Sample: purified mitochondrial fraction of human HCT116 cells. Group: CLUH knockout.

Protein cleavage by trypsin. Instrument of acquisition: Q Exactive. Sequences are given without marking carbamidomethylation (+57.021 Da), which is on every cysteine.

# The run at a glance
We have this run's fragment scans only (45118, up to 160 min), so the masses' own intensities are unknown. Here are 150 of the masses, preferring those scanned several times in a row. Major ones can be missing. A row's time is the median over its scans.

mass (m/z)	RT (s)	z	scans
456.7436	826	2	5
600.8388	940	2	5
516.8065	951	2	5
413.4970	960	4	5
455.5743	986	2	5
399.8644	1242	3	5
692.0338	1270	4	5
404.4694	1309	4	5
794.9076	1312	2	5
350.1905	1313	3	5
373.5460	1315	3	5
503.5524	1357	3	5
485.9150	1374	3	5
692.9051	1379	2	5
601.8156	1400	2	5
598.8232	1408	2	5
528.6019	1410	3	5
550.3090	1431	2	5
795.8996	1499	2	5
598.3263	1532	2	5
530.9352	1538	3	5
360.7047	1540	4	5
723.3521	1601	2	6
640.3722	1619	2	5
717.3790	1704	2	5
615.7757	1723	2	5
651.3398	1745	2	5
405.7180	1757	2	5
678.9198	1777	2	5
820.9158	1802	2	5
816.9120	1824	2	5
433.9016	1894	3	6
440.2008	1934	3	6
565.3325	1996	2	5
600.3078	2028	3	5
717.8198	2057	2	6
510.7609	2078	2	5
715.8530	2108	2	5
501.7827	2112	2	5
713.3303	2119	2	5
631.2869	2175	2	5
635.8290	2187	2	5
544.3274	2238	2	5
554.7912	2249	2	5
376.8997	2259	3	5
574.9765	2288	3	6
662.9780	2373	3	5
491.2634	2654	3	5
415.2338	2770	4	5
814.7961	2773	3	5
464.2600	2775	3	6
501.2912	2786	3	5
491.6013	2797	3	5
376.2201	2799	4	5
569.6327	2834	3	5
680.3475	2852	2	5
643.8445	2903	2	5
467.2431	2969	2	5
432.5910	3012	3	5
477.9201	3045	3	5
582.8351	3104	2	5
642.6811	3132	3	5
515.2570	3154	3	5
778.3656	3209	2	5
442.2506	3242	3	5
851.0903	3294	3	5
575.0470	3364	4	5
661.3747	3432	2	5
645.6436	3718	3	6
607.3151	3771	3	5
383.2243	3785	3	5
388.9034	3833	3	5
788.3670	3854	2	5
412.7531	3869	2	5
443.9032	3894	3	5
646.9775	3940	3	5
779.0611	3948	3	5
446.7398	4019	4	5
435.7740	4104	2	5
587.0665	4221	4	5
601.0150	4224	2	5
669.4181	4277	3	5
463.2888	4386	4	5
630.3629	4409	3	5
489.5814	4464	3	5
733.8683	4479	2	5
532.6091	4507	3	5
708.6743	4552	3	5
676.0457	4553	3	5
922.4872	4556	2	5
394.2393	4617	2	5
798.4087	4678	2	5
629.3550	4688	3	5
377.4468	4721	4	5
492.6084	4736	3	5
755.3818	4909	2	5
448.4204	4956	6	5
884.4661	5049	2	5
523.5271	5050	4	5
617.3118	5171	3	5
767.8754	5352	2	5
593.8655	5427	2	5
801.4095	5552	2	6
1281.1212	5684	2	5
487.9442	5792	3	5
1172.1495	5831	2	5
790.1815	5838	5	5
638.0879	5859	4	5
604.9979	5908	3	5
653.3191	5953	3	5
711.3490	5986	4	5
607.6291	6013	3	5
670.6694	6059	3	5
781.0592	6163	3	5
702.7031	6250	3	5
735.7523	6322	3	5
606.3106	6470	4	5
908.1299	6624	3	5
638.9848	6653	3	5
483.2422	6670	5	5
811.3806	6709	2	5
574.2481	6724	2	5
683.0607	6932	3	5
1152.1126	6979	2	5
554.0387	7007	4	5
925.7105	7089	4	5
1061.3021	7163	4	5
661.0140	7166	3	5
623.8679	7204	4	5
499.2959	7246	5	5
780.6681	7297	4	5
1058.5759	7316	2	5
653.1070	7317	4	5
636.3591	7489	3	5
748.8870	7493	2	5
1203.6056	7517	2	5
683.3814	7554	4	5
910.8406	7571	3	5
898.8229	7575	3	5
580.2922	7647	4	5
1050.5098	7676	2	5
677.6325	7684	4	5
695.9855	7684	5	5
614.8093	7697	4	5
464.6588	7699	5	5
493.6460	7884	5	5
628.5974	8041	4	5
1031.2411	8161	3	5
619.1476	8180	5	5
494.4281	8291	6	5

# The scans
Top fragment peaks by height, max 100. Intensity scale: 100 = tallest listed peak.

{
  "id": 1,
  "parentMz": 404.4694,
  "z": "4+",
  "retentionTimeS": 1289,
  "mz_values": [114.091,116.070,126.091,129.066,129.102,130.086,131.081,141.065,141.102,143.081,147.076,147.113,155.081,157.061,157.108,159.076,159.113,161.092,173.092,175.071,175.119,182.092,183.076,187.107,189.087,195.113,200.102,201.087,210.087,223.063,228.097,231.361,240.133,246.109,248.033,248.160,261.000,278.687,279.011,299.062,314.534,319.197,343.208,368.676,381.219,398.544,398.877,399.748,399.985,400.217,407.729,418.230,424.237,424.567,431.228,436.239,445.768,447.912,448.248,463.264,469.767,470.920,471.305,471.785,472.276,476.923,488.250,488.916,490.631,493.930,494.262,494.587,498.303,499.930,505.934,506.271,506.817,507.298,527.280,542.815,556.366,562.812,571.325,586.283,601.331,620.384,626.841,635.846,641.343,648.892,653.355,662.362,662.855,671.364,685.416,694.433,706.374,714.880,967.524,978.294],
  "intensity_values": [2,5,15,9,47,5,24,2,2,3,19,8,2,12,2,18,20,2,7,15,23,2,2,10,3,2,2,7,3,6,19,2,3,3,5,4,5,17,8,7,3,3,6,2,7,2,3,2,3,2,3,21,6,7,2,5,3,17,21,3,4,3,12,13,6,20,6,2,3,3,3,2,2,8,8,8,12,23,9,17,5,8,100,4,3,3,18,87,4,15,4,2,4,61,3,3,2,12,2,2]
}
Fragment ions: 175.12 y1 +R | 556.37 y4 +PKR | 278.69 y4++ | 685.42 y5 +E | 343.21 y5++ | 407.73 y6++ +E | 507.30 y8++ +AK | 542.82 y9++ +A | 571.33 y10++ +G | 381.22 y10+++ | 635.85 y11++ +E | 424.24 y11+++ | 671.36 y12++ +A | 447.91 y12+++ | 714.88 y13++ +S | 476.92 y13+++ | 505.93 y14+++ +S | 187.11 b2 +VS | 157.11 y1-H2O | 463.26 y7-NH3++ | 562.81 y10-NH3++ | 626.84 y11-H2O++ | 662.36 y12-H2O++ | 662.86 y12-NH3++ | 706.37 y13-NH3++ | 159.11 a2 | 129.07 GA internal | 131.08 SA-CO internal | 141.07 SA-H2O internal | 143.08 AA internal | 147.08 SS-CO internal | 157.06 SS-H2O internal | 159.08 SA internal | 173.09 AE-CO internal | 175.07 SS internal | 183.08 AE-H2O internal | 200.10 GAA internal | 201.09 AE internal | 228.10 SSA-H2O internal | 246.11 SSA internal | 400.22 AAKE internal | 424.57 y11+++ M+1 | 448.25 y12+++ M+1 | 506.27 y14+++ M+1
Best hit: VSSAEGAAKEEPKRR
Confidence: 0.99
Other candidates: none

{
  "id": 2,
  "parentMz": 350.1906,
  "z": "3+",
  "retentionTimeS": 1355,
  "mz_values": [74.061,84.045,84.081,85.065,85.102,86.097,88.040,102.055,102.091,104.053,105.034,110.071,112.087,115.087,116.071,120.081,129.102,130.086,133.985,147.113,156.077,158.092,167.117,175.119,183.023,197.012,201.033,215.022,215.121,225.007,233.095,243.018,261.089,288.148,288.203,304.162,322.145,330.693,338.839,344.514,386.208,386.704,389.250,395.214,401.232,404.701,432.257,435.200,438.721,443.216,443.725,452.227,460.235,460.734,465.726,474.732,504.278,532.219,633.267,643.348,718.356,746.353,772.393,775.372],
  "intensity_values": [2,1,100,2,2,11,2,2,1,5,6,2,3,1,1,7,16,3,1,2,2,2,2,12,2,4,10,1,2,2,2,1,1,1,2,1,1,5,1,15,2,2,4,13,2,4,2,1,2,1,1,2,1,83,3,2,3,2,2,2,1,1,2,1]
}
Fragment ions: 175.12 y1 +R | 288.20 y2 +I | 389.25 y3 +T | 504.28 y4 +D | 330.69 y5++ +R | 395.21 y6++ +E | 460.73 y7++ +M | 158.09 y1-NH3 | 643.35 y5-NH3 | 772.39 y6-NH3 | 386.21 y6-H2O++ | 386.70 y6-NH3++ | 322.15 b5-NH3++ | 344.51 prec-NH3+++ | 233.10 ME-CO internal | 261.09 ME internal | 532.22 MERD internal | 74.06 immonium T | 84.05 immonium E-H2O | 84.08 immonium K-NH3 | 86.10 immonium L/I | 88.04 immonium D | 102.06 immonium E | 104.05 immonium M | 112.09 immonium R-NH3
Best hit: KMERDTIR
Confidence: 0.99
Other candidates: none

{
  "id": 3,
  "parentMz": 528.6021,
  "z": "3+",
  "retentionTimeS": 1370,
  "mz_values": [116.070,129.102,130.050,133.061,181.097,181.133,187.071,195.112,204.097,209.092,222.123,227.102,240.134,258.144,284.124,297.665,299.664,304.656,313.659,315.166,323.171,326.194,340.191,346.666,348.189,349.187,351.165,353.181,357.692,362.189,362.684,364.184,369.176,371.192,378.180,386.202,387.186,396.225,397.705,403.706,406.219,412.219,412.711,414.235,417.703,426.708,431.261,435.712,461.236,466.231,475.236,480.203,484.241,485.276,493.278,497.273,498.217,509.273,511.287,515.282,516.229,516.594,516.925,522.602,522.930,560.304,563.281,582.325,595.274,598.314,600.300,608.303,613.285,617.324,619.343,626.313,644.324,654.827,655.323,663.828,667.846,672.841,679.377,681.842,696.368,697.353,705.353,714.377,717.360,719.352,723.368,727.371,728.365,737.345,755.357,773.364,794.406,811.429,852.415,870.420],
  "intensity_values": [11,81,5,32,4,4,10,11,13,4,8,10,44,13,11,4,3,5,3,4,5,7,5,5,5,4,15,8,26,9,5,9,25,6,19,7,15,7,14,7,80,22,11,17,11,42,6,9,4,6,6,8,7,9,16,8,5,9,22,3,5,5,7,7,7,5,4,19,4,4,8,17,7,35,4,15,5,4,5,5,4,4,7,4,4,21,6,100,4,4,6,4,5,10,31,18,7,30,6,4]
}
Fragment ions: 133.06 y1 +N | 204.10 y2 +A | 431.26 y4 +KV | 560.30 y5 +E | 617.32 y6 +G | 714.38 y7 +P | 357.69 y7++ | 811.43 y8 +P | 406.22 y8++ | 663.83 y12++ | 258.14 b2 +EK | 387.19 b3 +E | 515.28 b4 +K | 644.32 b5 +E | 773.36 b6 +E | 870.42 b7 +P | 435.71 b7++ | 484.24 b8++ +P | 187.07 y2-NH3 | 414.24 y4-NH3 | 600.30 y6-NH3 | 696.37 y7-H2O | 697.35 y7-NH3 | 794.41 y8-NH3 | 397.71 y8-NH3++ | 654.83 y12-H2O++ | 655.32 y12-NH3++ | 240.13 b2-H2O | 369.18 b3-H2O | 497.27 b4-H2O | 626.31 b5-H2O | 313.66 b5-H2O++ | 755.36 b6-H2O | 378.18 b6-H2O++ | 852.42 b7-H2O | 426.71 b7-H2O++ | 475.24 b8-H2O++ | 681.84 b12-H2O++ | 717.36 b13-H2O++ | 522.60 prec-H2O+++ | 522.93 prec-NH3+++ | 195.11 PP internal | 209.09 EP-H2O internal | 227.10 EP internal | 284.12 PGE internal | 315.17 GEK internal | 412.22 PGEK internal | 509.27 PPGEK internal | 511.29 PGEKV internal | 516.23 EKEE internal | 582.33 PGEKVA internal
Best hit: EKEKEEPPGEKVAN
Confidence: 0.99
Other candidates: none

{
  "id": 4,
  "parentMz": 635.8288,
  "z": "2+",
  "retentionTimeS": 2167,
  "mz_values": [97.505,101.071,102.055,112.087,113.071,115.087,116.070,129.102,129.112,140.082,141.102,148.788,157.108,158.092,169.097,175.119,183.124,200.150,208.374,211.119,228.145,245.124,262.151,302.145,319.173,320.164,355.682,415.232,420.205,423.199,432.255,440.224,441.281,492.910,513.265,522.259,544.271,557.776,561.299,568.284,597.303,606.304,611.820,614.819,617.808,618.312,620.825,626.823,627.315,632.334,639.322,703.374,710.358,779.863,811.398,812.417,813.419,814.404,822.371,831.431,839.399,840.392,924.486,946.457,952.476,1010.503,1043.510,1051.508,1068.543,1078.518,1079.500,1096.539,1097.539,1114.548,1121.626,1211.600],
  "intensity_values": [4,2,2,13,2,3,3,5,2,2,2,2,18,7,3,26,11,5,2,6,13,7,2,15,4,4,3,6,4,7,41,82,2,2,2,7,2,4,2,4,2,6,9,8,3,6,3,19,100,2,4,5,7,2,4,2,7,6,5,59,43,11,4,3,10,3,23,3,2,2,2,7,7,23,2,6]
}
Fragment ions: 175.12 y1 +R | 262.15 y2 +S | 319.17 y3 +G | 432.26 y4 +I | 561.30 y5 +E | 632.33 y6 +A | 703.37 y7 +A | 831.43 y8 +Q | 946.46 y9 +D | 1043.51 y10 +P | 522.26 y10++ | 1114.55 y11 +A | 557.78 y11++ | 228.15 b2 +RA | 440.22 b4 +PD | 568.28 b5 +Q | 639.32 b6 +A | 320.16 b6++ | 710.36 b7 +A | 355.68 b7++ | 839.40 b8 +E | 420.21 b8++ | 952.48 b9 +I | 1096.54 b11 +GS | 157.11 y1-H2O | 158.09 y1-NH3 | 245.12 y2-NH3 | 302.15 y3-NH3 | 415.23 y4-NH3 | 544.27 y5-NH3 | 813.42 y8-H2O | 814.40 y8-NH3 | 211.12 b2-NH3 | 423.20 b4-NH3 | 822.37 b8-NH3 | 1078.52 b11-H2O | 129.11 a1 | 200.15 a2 | 924.49 a9 | 1068.54 a11 | 626.82 prec-H2O++ | 627.32 prec-NH3++ | 141.10 AP-CO internal | 169.10 AP internal | 101.07 immonium Q | 102.06 immonium E | 112.09 immonium R-NH3 | 1097.54 b11 M+1
Best hit: RAPDQAAEIGSR
Confidence: 0.99
Other candidates: none

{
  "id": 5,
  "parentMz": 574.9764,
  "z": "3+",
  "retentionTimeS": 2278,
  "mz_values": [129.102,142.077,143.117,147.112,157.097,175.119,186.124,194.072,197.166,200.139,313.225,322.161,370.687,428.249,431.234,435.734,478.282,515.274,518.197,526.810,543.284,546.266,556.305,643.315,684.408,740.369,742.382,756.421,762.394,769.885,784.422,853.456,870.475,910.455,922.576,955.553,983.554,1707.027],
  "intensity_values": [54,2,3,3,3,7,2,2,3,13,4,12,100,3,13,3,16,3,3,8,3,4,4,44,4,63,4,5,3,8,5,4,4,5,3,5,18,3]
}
Fragment ions: 175.12 y1 +R | 431.23 y3 +QQ | 546.27 y4 +D | 643.32 y5 +P | 322.16 y5++ | 740.37 y6 +P | 370.69 y6++ | 853.46 y7 +I | 762.39 y13++ | 200.14 b2 +AK | 313.23 b3 +I | 556.31 b5 +QD | 684.41 b6 +K | 870.48 b8 +EG | 435.73 b8++ | 983.55 b9 +I | 955.55 a9 | 428.25 KEGI internal
Best hit: AKIQDKEGIPPDQQR
Confidence: 0.98
Other candidates: none

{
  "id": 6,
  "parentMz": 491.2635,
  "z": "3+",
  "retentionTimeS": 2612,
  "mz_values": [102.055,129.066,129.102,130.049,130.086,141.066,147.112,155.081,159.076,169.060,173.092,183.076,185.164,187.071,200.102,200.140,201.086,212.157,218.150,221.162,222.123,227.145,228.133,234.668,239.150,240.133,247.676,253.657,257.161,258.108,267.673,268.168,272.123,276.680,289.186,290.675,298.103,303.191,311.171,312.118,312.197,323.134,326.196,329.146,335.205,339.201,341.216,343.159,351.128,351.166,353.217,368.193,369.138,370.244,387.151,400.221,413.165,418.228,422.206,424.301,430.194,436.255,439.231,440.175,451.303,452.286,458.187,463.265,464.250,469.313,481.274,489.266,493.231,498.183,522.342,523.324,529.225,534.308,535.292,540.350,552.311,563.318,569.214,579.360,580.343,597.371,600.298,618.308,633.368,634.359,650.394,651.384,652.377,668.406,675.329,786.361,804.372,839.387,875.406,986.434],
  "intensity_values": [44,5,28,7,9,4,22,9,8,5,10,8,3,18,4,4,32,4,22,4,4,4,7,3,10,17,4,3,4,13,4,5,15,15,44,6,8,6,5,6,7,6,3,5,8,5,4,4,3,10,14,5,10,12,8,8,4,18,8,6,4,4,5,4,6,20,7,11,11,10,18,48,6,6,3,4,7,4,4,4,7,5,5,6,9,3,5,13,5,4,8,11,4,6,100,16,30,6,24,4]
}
Fragment ions: 147.11 y1 +K | 218.15 y2 +A | 289.19 y3 +A | 418.23 y4 +E | 489.27 y5 +A | 618.31 y6 +E | 675.33 y7 +G | 804.37 y8 +E | 875.41 y9 +A | 257.16 b2 +QK | 370.24 b3 +I | 469.31 b4 +V | 597.37 b5 +Q | 668.41 b6 +A | 129.10 y1-H2O | 130.09 y1-NH3 | 200.14 y2-H2O | 400.22 y4-H2O | 600.30 y6-H2O | 786.36 y8-H2O | 986.43 y10-NH3 | 493.23 y10-H2O++ | 239.15 b2-H2O | 240.13 b2-NH3 | 353.22 b3-NH3 | 451.30 b4-H2O | 452.29 b4-NH3 | 579.36 b5-H2O | 580.34 b5-NH3 | 290.68 b5-NH3++ | 650.39 b6-H2O | 651.38 b6-NH3 | 326.20 b6-NH3++ | 159.08 EG-CO internal | 169.06 EG-H2O internal | 173.09 AE-CO internal | 183.08 AE-H2O internal | 187.07 EG internal | 200.10 QA internal | 201.09 AE internal | 228.13 VQ internal | 258.11 AEG internal | 272.12 AEA internal | 329.15 QAE internal | 341.22 IVQ internal | 343.16 AEAA internal | 387.15 AEGE internal | 102.06 immonium E
Best hit: QKIVQAEGEAEAAK
Confidence: 0.99
Other candidates: none

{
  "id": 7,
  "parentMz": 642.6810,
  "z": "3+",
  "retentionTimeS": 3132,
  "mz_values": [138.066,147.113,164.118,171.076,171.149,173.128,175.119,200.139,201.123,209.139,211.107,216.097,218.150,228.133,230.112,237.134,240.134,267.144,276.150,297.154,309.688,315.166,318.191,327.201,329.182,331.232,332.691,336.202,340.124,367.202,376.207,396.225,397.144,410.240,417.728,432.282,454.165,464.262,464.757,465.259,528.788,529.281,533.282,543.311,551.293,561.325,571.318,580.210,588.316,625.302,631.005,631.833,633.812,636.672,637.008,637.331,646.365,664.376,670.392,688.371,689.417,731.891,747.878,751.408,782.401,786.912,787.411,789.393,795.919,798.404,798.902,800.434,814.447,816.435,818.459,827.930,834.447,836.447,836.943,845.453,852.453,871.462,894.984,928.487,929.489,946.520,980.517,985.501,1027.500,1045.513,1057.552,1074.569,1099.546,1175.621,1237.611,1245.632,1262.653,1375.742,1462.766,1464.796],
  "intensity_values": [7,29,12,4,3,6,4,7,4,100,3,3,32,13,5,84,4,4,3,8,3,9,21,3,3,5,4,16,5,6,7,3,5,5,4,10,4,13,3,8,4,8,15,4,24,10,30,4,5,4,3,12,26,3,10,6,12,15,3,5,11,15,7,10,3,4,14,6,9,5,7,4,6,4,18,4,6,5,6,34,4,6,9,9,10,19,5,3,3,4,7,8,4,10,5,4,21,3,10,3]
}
Fragment ions: 147.11 y1 +K | 218.15 y2 +A | 331.23 y3 +I | 432.28 y4 +T | 561.33 y5 +E | 689.42 y6 +K | 818.46 y7 +E | 946.52 y8 +Q | 1074.57 y9 +Q | 1175.62 y10 +T | 588.32 y10++ | 1262.65 y11 +S | 631.83 y11++ | 1375.74 y12 +I | 688.37 y12++ | 1462.77 y13 +S | 731.89 y13++ | 795.92 y14++ +Q | 845.45 y15++ +V | 894.98 y16++ +V | 237.13 b2 +HV | 336.20 b3 +V | 464.26 b4 +Q | 551.29 b5 +S | 276.15 b5++ | 664.38 b6 +I | 332.69 b6++ | 751.41 b7 +S | 376.21 b7++ | 852.45 b8 +T | 980.52 b9 +Q | 1237.61 b11 +QE | 747.88 b13++ +KE | 798.40 b14++ +T | 200.14 y2-H2O | 201.12 y2-NH3 | 543.31 y5-H2O | 929.49 y8-NH3 | 464.76 y8-H2O++ | 1057.55 y9-NH3 | 528.79 y9-H2O++ | 529.28 y9-NH3++ | 1245.63 y11-NH3 | 786.91 y14-H2O++ | 787.41 y14-NH3++ | 836.45 y15-H2O++ | 836.94 y15-NH3++ | 318.19 b3-H2O | 533.28 b5-H2O | 267.14 b5-H2O++ | 646.37 b6-H2O | 367.20 b7-H2O++ | 834.45 b8-H2O | 417.73 b8-H2O++ | 789.39 b14-H2O++ | 209.14 a2 | 636.67 prec-H2O+++ | 637.01 prec-NH3+++ | 216.10 QS internal | 228.13 VQ internal | 230.11 TQ internal | 297.15 VQS-H2O internal | 315.17 VQS internal | 327.20 VVQ internal | 329.18 QSI internal | 798.90 b14++ M+1
Best hit: HVVQSISTQQEKETIAK
Confidence: 0.99
Other candidates: none

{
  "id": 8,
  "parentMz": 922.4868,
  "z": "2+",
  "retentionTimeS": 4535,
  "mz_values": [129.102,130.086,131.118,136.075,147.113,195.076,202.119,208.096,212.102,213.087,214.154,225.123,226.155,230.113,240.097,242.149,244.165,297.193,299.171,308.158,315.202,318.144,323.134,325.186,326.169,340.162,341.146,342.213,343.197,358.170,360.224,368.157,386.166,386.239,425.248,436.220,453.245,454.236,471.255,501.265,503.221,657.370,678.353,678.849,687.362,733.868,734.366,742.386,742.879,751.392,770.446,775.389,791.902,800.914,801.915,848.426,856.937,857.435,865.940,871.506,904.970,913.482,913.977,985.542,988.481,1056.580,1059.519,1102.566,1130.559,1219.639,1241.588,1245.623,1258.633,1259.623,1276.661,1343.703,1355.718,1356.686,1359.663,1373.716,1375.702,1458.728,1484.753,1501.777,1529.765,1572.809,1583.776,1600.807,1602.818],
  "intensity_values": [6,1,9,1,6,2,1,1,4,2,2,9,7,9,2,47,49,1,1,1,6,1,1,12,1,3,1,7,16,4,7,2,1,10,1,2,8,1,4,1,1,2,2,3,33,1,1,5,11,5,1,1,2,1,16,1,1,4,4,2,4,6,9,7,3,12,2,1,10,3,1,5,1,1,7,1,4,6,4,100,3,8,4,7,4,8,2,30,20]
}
Fragment ions: 147.11 y1 +K | 244.17 y2 +P | 315.20 y3 +A | 386.24 y4 +A | 501.27 y5 +D | 657.37 y6 +R | 770.45 y7 +L | 985.54 y9 +NT | 1056.58 y10 +A | 1219.64 y11 +Y | 1276.66 y12 +G | 1373.72 y13 +P | 687.36 y13++ | 1501.78 y14 +Q | 751.39 y14++ | 1602.82 y15 +T | 801.92 y15++ | 865.94 y16++ +Q | 242.15 b2 +IQ | 343.20 b3 +T | 471.26 b4 +Q | 1343.70 b12 | 1458.73 b13 +D | 1529.77 b14 +A | 1600.81 b15 +A | 129.10 y1-H2O | 130.09 y1-NH3 | 226.16 y2-H2O | 297.19 y3-H2O | 1356.69 y13-NH3 | 678.35 y13-H2O++ | 678.85 y13-NH3++ | 1484.75 y14-NH3 | 742.39 y14-H2O++ | 742.88 y14-NH3++ | 856.94 y16-H2O++ | 857.44 y16-NH3++ | 225.12 b2-NH3 | 325.19 b3-H2O | 326.17 b3-NH3 | 453.25 b4-H2O | 1583.78 b15-NH3 | 791.90 b15-H2O++ | 214.15 a2 | 1572.81 a15 | 913.48 prec-H2O++ | 913.98 prec-NH3++ | 202.12 QT-CO internal | 212.10 QT-H2O internal | 230.11 QT internal | 318.14 PGY internal | 340.16 QTQ-H2O internal | 358.17 QTQ internal | 503.22 PGYAN internal | 136.08 immonium Y
Best hit: IQTQPGYANTLRDAAPK
Confidence: 0.99
Other candidates: none

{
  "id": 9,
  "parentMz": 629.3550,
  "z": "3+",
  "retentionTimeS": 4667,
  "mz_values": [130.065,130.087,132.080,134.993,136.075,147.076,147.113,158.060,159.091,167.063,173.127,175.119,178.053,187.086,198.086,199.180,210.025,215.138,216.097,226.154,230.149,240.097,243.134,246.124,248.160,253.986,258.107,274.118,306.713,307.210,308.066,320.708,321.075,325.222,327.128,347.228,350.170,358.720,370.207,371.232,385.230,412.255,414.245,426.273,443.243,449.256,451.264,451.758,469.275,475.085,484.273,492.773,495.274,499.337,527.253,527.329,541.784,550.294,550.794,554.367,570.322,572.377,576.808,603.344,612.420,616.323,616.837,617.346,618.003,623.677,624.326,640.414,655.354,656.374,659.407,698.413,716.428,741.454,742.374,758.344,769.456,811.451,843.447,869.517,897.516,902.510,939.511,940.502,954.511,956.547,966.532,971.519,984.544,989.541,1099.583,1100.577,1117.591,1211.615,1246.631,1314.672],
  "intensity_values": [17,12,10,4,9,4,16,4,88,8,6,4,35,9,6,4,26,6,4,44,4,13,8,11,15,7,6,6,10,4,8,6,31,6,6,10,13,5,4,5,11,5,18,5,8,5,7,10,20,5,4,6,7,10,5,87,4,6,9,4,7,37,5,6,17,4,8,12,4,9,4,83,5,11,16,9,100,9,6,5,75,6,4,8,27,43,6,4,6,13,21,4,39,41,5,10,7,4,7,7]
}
Fragment ions: 147.11 y1 +K | 248.16 y2 +T | 347.23 y3 +V | 572.38 y5 +PK | 659.41 y6 +S | 716.43 y7 +G | 358.72 y7++ | 902.51 y8 +W | 451.76 y8++ | 989.54 y9 +S | 495.27 y9++ | 1117.59 y10 +Q | 1246.63 y11 +E | 414.25 b4 | 527.33 b5 +I | 640.41 b6 +I | 320.71 b6++ | 769.46 b7 +E | 385.23 b7++ | 897.52 b8 +Q | 449.26 b8++ | 984.54 b9 +S | 492.77 b9++ | 1314.67 b12 +WGS | 130.09 y1-NH3 | 230.15 y2-H2O | 554.37 y5-H2O | 698.41 y7-H2O | 443.24 y8-NH3++ | 971.52 y9-H2O | 1099.58 y10-H2O | 1100.58 y10-NH3 | 550.29 y10-H2O++ | 550.79 y10-NH3++ | 966.53 b9-H2O | 576.81 b10-H2O++ | 499.34 a5 | 612.42 a6 | 869.52 a8 | 956.55 a9 | 623.68 prec-NH3+++ | 198.09 QS-H2O internal | 215.14 IE-CO internal | 216.10 QS internal | 226.15 PK internal | 240.10 EQ-H2O internal | 243.13 IE internal | 246.12 SW-CO internal | 258.11 EQ internal | 274.12 SW internal | 325.22 PKV internal | 370.21 GSPK internal | 412.26 SPKV internal | 426.27 PKVT internal | 484.27 IIEQ internal | 159.09 immonium W
Best hit: GRTVIIEQSWGSPKVTK
Confidence: 0.99
Other candidates: none

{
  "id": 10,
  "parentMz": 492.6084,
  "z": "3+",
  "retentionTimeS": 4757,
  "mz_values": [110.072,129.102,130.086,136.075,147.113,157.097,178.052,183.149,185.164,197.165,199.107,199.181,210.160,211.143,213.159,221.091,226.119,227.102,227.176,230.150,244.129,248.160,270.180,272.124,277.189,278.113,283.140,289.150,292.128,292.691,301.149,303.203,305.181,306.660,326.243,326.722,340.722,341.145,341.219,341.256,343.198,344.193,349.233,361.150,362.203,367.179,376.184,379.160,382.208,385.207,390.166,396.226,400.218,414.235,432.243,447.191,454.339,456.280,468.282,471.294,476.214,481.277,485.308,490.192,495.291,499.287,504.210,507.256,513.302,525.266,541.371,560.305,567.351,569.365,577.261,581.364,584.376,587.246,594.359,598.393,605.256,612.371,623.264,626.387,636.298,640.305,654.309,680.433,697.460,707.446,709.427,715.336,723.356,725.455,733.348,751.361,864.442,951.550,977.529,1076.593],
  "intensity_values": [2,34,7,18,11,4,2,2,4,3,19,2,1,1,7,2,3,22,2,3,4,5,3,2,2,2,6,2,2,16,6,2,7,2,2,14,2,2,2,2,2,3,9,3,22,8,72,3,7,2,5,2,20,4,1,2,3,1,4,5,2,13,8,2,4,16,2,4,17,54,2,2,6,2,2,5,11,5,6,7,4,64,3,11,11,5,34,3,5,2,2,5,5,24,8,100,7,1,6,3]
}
Fragment ions: 147.11 y1 +K | 248.16 y2 +T | 305.18 y3 +G | 362.20 y4 +G | 525.27 y5 +Y | 654.31 y6 +E | 751.36 y7 +P | 376.18 y7++ | 864.44 y8 +L | 977.53 y9 +L | 1076.59 y10 +V | 157.10 b2 +VG | 272.12 b3 +D | 400.22 b4 +K | 499.29 b5 +V | 612.37 b6 +L | 725.46 b7 +L | 951.55 b9 +PE | 130.09 y1-NH3 | 230.15 y2-H2O | 344.19 y4-H2O | 507.26 y5-H2O | 636.30 y6-H2O | 733.35 y7-H2O | 367.18 y7-H2O++ | 382.21 b4-H2O | 481.28 b5-H2O | 594.36 b6-H2O | 707.45 b7-H2O | 129.10 a2 | 244.13 a3 | 471.29 a5 | 584.38 a6 | 697.46 a7 | 183.15 LP-CO internal | 185.16 VL-CO internal | 199.11 PE-CO internal | 199.18 LL-CO internal | 211.14 LP internal | 213.16 VL internal | 221.09 YG internal | 227.10 PE internal | 227.18 LL internal | 278.11 YGG internal | 301.15 GDK internal | 326.24 VLL internal | 341.26 KVL internal | 343.20 DKV internal | 379.16 YGGT internal | 390.17 PEY internal | 454.34 KVLL internal | 456.28 DKVL internal | 504.21 PEYGG internal | 605.26 PEYGGT internal | 136.08 immonium Y
Best hit: VGDKVLLPEYGGTK
Confidence: 0.99
Other candidates: none

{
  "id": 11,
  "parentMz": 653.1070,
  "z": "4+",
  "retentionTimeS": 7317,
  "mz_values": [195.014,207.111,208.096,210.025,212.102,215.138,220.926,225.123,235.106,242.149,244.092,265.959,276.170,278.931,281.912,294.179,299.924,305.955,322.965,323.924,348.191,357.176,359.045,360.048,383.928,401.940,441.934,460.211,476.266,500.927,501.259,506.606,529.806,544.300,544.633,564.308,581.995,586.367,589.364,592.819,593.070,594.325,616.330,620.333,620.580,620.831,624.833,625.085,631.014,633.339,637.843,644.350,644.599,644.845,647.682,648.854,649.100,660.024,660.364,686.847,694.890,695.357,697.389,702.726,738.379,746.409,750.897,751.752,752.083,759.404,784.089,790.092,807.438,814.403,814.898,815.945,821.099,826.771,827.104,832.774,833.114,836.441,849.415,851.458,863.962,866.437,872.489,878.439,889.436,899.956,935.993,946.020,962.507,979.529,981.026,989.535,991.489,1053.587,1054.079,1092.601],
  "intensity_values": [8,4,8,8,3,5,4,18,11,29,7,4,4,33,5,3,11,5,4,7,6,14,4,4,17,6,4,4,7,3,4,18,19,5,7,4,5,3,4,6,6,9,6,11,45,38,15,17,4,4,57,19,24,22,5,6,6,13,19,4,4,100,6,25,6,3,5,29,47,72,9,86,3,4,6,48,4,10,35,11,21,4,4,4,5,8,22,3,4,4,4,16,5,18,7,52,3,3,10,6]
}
Fragment ions: 586.37 y5 | 529.81 y9++ | 594.33 y10++ +E | 637.84 y11++ +S | 695.36 y12++ +D | 759.40 y13++ +K | 506.61 y13+++ | 815.95 y14++ +L | 544.30 y14+++ | 872.49 y15++ +L | 582.00 y15+++ | 946.02 y16++ +F | 631.01 y16+++ | 989.54 y17++ +S | 660.02 y17+++ | 1053.59 y18++ +K | 702.73 y18+++ | 751.75 y19+++ +F | 790.09 y20+++ +D | 592.82 y20++++ | 832.77 y21+++ +Q | 624.83 y21++++ | 242.15 b2 +LQ | 357.18 b3 +D | 866.44 b7 | 979.53 b8 +L | 1092.60 b9 +L | 686.85 y12-NH3++ | 750.90 y13-NH3++ | 807.44 y14-NH3++ | 981.03 y17-NH3++ | 225.12 b2-NH3 | 849.42 b7-NH3 | 962.51 b8-NH3 | 648.85 prec-NH3++++ | 207.11 SF-CO internal | 235.11 SF internal | 244.09 QD internal | 276.17 FK internal | 348.19 SFL internal | 544.63 y14+++ M+1 | 593.07 y20++++ M+1 | 625.09 y21++++ M+1 | 649.10 prec-NH3++++ M+1 | 660.36 y17+++ M+1 | 752.08 y19+++ M+1 | 833.11 y21+++ M+1
Best hit: LQDFKSFLLKDSETSQRLANLR
Confidence: 0.99
Other candidates: none

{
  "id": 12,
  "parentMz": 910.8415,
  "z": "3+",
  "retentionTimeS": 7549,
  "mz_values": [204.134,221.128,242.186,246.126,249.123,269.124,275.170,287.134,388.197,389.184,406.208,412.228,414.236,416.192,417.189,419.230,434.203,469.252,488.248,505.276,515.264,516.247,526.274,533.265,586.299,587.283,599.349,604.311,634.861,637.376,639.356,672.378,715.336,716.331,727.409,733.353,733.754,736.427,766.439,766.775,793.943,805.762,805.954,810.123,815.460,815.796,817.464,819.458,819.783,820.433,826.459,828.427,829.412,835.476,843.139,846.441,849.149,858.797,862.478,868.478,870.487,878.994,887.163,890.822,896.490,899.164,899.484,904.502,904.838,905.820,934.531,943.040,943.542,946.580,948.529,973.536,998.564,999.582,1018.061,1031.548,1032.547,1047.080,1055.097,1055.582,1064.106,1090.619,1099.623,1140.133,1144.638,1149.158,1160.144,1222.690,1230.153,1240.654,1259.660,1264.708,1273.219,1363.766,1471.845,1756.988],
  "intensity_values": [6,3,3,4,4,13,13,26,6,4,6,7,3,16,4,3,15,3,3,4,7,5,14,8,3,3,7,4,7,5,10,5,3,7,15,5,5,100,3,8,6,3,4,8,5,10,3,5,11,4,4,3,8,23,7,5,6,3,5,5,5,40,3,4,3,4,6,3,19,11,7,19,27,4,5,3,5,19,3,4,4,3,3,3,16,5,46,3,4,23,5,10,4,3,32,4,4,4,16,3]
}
Fragment ions: 204.13 y2 +GK | 275.17 y3 +A | 412.23 y4 +H | 469.25 y5 +G | 526.27 y6 +G | 639.36 y7 +I | 835.48 y9 +PV | 1471.85 y15 | 736.43 y15++ | 793.94 y16++ +D | 1756.99 y18 +GL | 878.99 y18++ | 943.04 y19++ +K | 999.58 y20++ +L | 1064.11 y21++ +E | 1099.62 y22++ +A | 1149.16 y23++ +V | 1222.69 y24++ +F | 815.46 y24+++ | 1273.22 y25++ +T | 849.15 y25+++ | 887.16 y26+++ +N | 287.13 b3 +ANT | 434.20 b4 +F | 533.27 b5 +V | 604.31 b6 +A | 733.35 b7 +E | 846.44 b8 +L | 1031.55 b10 +KG | 1144.64 b11 +L | 1259.66 b12 +D | 948.53 b18++ | 1160.14 b23++ | 870.49 y18-NH3++ | 1055.10 y21-H2O++ | 1055.58 y21-NH3++ | 1090.62 y22-H2O++ | 1264.71 y25-NH3++ | 269.12 b3-H2O | 416.19 b4-H2O | 515.26 b5-H2O | 516.25 b5-NH3 | 586.30 b6-H2O | 587.28 b6-NH3 | 715.34 b7-H2O | 716.33 b7-NH3 | 828.43 b8-H2O | 829.41 b8-NH3 | 406.21 a4 | 505.28 a5 | 904.84 prec-H2O+++ | 221.13 TF-CO internal | 242.19 LK internal | 249.12 TF internal | 414.24 KGLD internal | 419.23 TFVA internal | 637.38 PARVNV internal | 815.80 y24+++ M+1 | 943.54 y19++ M+1 | 1032.55 b10 M+1
Best hit: ANTFVAELKGLDPARVNVPVIGGHAGK
Confidence: 0.99
Other candidates: none

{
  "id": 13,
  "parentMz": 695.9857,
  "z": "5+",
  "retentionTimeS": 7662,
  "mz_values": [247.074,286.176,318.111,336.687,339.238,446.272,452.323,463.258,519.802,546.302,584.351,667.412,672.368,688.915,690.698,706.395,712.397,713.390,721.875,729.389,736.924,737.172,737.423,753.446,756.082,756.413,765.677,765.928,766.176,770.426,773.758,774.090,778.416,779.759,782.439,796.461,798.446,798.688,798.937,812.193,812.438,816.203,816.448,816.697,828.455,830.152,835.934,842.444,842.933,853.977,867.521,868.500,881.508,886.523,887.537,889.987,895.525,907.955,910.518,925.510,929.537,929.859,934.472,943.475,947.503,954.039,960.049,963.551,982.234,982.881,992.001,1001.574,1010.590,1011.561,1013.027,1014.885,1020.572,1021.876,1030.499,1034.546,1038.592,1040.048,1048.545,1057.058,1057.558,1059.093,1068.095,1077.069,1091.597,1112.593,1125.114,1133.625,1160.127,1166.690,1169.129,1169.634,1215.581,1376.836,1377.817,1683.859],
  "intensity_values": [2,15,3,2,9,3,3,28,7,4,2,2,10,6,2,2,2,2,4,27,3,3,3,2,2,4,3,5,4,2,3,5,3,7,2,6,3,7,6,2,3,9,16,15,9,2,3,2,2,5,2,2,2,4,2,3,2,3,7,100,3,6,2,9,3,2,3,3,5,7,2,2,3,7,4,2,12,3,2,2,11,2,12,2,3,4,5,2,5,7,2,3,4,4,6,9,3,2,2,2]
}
Fragment ions: 446.27 y4 | 672.37 y6 +PE | 336.69 y6++ | 729.39 y7 +G | 828.46 y8 +V | 925.51 y9 +P | 463.26 y9++ | 1038.59 y10 +I | 519.80 y10++ | 1166.69 y11 +K | 1376.84 y13 +PI | 688.92 y13++ | 796.46 y16++ +SGA | 853.98 y17++ +D | 910.52 y18++ +L | 960.05 y19++ +V | 867.52 y25+++ | 886.52 y26+++ +G | 929.54 y27+++ +E | 982.23 y29+++ +GT | 1020.57 y30+++ +D | 286.18 b3 +TIA | 934.47 b18-NH3++ | 247.07 MD internal | 318.11 AMD internal | 339.24 PIK internal | 452.32 PIKI internal
Best hit: TIAMDGTEGLVRGQKVLDSGAPIKIPVGPETLGR
Confidence: 0.99
Other candidates: none

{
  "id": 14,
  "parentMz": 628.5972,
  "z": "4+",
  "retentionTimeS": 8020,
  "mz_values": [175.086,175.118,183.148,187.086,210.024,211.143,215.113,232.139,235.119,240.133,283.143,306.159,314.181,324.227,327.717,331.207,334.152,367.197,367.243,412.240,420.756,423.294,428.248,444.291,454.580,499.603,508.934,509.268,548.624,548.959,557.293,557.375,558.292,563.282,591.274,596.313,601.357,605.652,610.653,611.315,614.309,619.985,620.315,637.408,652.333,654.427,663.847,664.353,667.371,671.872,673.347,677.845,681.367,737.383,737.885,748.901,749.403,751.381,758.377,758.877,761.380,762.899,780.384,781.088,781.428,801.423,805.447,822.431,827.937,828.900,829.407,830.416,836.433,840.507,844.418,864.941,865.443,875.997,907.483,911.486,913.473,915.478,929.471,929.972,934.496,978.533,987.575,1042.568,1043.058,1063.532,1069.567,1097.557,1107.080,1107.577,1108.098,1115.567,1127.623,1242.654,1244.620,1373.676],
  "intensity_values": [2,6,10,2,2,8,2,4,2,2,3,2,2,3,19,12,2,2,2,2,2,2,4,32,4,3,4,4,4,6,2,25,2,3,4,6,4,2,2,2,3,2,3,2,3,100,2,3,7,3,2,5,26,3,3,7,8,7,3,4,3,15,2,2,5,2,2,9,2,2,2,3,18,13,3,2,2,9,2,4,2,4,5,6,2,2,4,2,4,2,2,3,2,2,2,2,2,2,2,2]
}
Fragment ions: 175.12 y1 +R | 232.14 y2 +G | 331.21 y3 +V | 444.29 y4 +L | 557.38 y5 +L | 654.43 y6 +P | 327.72 y6++ | 840.51 y7 +W | 420.76 y7++ | 987.58 y8 +F | 876.00 y14++ | 1042.57 y17++ +EGF | 1107.08 y18++ +E | 781.09 y19+++ +K | 428.25 b4 | 557.29 b5 +E | 614.31 b6 +G | 761.38 b7 +F | 1127.62 b10 +PIR | 681.37 b12++ +PH | 454.58 b12+++ | 762.90 b13++ +Y | 508.93 b13+++ | 836.43 b14++ +F | 929.47 b15++ +W | 619.99 b15+++ | 652.33 b16+++ +P | 215.11 y2-NH3 | 314.18 y3-NH3 | 412.24 y7-NH3++ | 183.15 PI-CO internal | 211.14 PI internal | 235.12 PH internal | 306.16 FW-CO internal | 324.23 PLL internal | 334.15 FW internal | 367.24 PIR internal | 423.29 PLLV internal | 601.36 PIRPH internal | 509.27 b13+++ M+1 | 620.32 b15+++ M+1 | 929.97 b15++ M+1 | 1107.58 y18++ M+1
Best hit: AVKEEGFPIRPHYFWPLLVGR
Confidence: 0.99
Other candidates: none

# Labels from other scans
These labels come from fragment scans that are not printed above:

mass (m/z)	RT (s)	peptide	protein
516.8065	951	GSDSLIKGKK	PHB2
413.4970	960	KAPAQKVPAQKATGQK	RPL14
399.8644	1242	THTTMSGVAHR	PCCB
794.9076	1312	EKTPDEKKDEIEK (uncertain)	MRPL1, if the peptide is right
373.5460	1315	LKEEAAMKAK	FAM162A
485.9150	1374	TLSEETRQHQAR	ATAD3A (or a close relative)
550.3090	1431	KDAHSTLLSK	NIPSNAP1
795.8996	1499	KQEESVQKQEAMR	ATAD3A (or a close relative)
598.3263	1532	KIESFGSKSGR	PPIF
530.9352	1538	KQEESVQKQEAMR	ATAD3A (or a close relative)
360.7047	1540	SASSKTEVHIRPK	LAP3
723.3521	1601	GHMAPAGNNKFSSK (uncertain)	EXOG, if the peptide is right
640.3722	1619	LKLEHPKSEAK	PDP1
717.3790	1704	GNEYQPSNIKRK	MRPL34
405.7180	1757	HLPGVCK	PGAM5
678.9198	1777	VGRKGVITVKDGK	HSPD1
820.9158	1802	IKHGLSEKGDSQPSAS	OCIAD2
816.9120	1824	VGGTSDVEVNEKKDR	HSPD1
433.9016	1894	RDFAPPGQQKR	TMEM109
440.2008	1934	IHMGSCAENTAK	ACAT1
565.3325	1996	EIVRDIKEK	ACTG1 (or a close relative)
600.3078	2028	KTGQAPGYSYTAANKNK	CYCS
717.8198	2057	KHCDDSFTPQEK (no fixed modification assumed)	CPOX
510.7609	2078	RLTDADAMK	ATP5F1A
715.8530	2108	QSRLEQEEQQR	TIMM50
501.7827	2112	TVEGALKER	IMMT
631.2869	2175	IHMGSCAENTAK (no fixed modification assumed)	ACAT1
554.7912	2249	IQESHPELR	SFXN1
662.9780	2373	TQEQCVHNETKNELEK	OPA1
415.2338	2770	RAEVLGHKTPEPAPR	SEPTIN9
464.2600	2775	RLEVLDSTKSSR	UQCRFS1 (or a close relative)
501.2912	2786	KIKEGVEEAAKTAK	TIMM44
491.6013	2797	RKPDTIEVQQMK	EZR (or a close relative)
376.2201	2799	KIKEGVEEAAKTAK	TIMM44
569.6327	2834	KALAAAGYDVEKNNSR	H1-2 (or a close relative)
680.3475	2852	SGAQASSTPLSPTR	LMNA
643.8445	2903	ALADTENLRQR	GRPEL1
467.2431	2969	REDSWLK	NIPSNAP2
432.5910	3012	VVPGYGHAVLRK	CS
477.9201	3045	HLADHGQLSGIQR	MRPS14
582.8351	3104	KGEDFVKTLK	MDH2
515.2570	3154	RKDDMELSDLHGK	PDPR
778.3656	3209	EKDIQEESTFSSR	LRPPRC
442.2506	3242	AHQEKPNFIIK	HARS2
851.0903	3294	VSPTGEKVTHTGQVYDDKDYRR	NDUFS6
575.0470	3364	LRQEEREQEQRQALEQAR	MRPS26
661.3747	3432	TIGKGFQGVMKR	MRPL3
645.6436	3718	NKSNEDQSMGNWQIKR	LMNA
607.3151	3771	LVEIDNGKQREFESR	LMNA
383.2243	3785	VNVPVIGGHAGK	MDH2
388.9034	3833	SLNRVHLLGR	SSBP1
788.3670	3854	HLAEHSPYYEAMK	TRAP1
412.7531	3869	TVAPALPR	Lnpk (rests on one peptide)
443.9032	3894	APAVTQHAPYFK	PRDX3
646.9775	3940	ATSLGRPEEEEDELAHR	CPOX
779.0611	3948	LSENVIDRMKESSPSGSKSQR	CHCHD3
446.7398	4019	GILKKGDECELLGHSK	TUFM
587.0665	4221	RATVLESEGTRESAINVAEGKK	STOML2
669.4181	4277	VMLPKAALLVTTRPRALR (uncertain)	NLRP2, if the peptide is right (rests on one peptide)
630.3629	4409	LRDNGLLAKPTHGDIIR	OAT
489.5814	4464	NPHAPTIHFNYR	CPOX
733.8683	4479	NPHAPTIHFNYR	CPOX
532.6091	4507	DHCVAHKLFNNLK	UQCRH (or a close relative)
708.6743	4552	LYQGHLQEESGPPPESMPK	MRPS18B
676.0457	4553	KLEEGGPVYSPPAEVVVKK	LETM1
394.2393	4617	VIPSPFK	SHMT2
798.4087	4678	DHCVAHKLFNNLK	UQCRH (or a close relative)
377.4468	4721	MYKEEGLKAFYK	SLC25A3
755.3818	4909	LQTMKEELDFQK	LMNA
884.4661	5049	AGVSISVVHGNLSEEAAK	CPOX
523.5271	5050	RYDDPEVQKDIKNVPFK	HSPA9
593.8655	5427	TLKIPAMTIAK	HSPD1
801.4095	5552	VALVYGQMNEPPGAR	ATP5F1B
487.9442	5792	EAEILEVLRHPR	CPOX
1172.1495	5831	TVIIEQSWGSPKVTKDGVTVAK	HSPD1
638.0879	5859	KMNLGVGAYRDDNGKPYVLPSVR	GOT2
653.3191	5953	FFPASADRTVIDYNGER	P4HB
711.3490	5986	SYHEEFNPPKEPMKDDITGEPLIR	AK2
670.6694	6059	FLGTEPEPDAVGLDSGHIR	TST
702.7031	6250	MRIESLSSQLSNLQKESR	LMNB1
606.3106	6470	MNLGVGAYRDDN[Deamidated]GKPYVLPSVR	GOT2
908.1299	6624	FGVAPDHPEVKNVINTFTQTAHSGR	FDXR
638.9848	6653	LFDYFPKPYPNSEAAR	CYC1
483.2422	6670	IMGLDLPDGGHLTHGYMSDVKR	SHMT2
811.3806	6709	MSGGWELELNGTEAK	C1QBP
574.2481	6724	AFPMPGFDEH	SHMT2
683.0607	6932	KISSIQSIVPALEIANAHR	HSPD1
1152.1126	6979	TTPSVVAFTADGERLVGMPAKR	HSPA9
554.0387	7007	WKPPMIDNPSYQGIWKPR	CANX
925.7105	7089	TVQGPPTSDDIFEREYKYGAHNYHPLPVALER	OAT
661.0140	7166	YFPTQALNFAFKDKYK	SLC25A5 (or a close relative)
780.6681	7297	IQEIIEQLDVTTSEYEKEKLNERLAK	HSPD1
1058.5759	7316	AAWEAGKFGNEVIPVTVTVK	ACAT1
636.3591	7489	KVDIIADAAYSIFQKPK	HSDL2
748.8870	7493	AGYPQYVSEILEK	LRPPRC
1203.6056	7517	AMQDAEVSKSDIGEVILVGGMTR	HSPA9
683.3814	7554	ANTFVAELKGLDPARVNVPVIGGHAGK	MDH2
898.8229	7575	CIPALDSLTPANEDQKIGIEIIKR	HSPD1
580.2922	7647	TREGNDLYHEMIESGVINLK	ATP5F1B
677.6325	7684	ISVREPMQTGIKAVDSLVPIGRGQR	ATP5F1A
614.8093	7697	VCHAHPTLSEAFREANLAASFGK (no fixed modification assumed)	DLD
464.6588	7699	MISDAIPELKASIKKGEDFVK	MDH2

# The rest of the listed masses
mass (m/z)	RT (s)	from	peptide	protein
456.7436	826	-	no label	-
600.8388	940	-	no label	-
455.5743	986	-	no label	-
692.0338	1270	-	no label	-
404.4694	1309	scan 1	VSSAEGAAKEEPKRR	HMGN1
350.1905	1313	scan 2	KMERDTIR	MRPL40
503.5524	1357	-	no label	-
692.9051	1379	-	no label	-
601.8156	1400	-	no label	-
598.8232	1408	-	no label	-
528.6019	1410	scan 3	EKEKEEPPGEKVAN	AFG3L2
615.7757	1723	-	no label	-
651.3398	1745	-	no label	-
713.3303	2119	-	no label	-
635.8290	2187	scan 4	RAPDQAAEIGSR	TIMM50
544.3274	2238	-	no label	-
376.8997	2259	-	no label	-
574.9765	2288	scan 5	AKIQDKEGIPPDQQR	UBA52 (or a close relative)
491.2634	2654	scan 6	QKIVQAEGEAEAAK	PHB2
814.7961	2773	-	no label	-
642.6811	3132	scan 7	HVVQSISTQQEKETIAK	ATP5PB
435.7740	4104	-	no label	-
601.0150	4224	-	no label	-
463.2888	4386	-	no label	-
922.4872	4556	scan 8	IQTQPGYANTLRDAAPK	SLC25A3
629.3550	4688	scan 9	GRTVIIEQSWGSPKVTK	HSPD1
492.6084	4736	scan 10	VGDKVLLPEYGGTK	HSPE1
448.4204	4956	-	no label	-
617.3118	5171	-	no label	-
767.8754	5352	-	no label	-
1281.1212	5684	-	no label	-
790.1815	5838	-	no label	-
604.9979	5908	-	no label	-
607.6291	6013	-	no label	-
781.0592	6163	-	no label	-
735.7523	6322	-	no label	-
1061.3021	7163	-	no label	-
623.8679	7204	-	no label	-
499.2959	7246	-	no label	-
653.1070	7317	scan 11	LQDFKSFLLKDSETSQRLANLR	SHMT2
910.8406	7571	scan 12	ANTFVAELKGLDPARVNVPVIGGHAGK	MDH2
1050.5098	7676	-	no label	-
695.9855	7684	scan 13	TIAMDGTEGLVRGQKVLDSGAPIKIPVGPETLGR	ATP5F1B
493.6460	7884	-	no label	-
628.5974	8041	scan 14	AVKEEGFPIRPHYFWPLLVGR	LRPPRC
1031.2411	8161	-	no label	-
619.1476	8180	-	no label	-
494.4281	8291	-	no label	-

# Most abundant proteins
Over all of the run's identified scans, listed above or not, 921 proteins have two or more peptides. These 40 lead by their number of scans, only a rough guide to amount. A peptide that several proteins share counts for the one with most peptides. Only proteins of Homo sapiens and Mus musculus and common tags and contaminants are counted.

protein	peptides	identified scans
60 kDa heat shock protein, mitochondrial (HSPD1, P10809)	105	946
Stress-70 protein, mitochondrial (HSPA9, P38646)	75	451
Elongation factor Tu, mitochondrial (TUFM, P49411)	49	357
ATP synthase F(1) complex subunit alpha, mitochondrial (ATP5F1A, P25705)	63	313
Malate dehydrogenase, mitochondrial (MDH2, P40926)	45	280
Oxygen-dependent coproporphyrinogen-III oxidase, mitochondrial (CPOX, P36551)	45	251
10 kDa heat shock protein, mitochondrial (HSPE1, P61604)	36	250
ATPase family AAA domain-containing protein 3A (ATAD3A, Q9NVI7)	59	238
ATP synthase F(1) complex subunit beta, mitochondrial (ATP5F1B, P06576)	42	226
Serine hydroxymethyltransferase, mitochondrial (SHMT2, P34897)	52	216
Prelamin-A/C (LMNA, P02545)	73	212
Leucine-rich PPR motif-containing protein, mitochondrial (LRPPRC, P42704)	81	210
Prohibitin-2 (PHB2, Q99623)	40	180
ADP/ATP translocase 2 (SLC25A5, P05141)	44	173
Aspartate aminotransferase, mitochondrial (GOT2, P00505)	34	168
Actin, cytoplasmic 2 (ACTG1, P63261)	36	161
MICOS complex subunit MIC60 (IMMT, Q16891)	50	159
Sideroflexin-1 (SFXN1, Q9H9B4)	34	158
Acetyl-CoA acetyltransferase, mitochondrial (ACAT1, P24752)	35	157
Ornithine aminotransferase, mitochondrial (OAT, P04181)	36	151
Glutamate dehydrogenase 1, mitochondrial (GLUD1, P00367)	40	145
Delta-1-pyrroline-5-carboxylate synthase (ALDH18A1, P54886)	40	144
Cytochrome b-c1 complex subunit 1, mitochondrial (UQCRC1, P31930)	35	144
Prohibitin 1 (PHB1, P35232)	35	143
Histone H1.2 (H1-2, P16403)	31	141
Cytochrome c oxidase subunit 4 isoform 1, mitochondrial (COX4I1, P13073)	17	131
Trifunctional enzyme subunit alpha, mitochondrial (HADHA, P40939)	50	129
NADPH:adrenodoxin oxidoreductase, mitochondrial (FDXR, P22570)	34	127
Dihydrolipoyl dehydrogenase, mitochondrial (DLD, P09622)	30	125
MICOS complex subunit MIC19 (CHCHD3, Q9NX63)	28	125
Cytochrome b-c1 complex subunit 2, mitochondrial (UQCRC2, P22695)	27	123
Succinate dehydrogenase [ubiquinone] flavoprotein subunit, mitochondrial (SDHA, P31040)	36	122
Solute carrier family 25 member 3 (SLC25A3, Q00325)	28	122
Trypsin (P00761, Sus scrofa), a common contaminant	19	119
Endoplasmic reticulum chaperone BiP (HSPA5, P11021)	42	114
ATP synthase peripheral stalk subunit OSCP, mitochondrial (ATP5PO, P48047)	24	113
SRA stem-loop-interacting RNA-binding protein, mitochondrial (SLIRP, Q9GZT3)	14	111
Glyceraldehyde-3-phosphate dehydrogenase (GAPDH, P04406)	30	110
Thioredoxin-dependent peroxide reductase, mitochondrial (PRDX3, P30048)	19	108
Mitochondrial inner membrane m-AAA protease component AFG3L2 (AFG3L2, Q9Y4W6)	34	106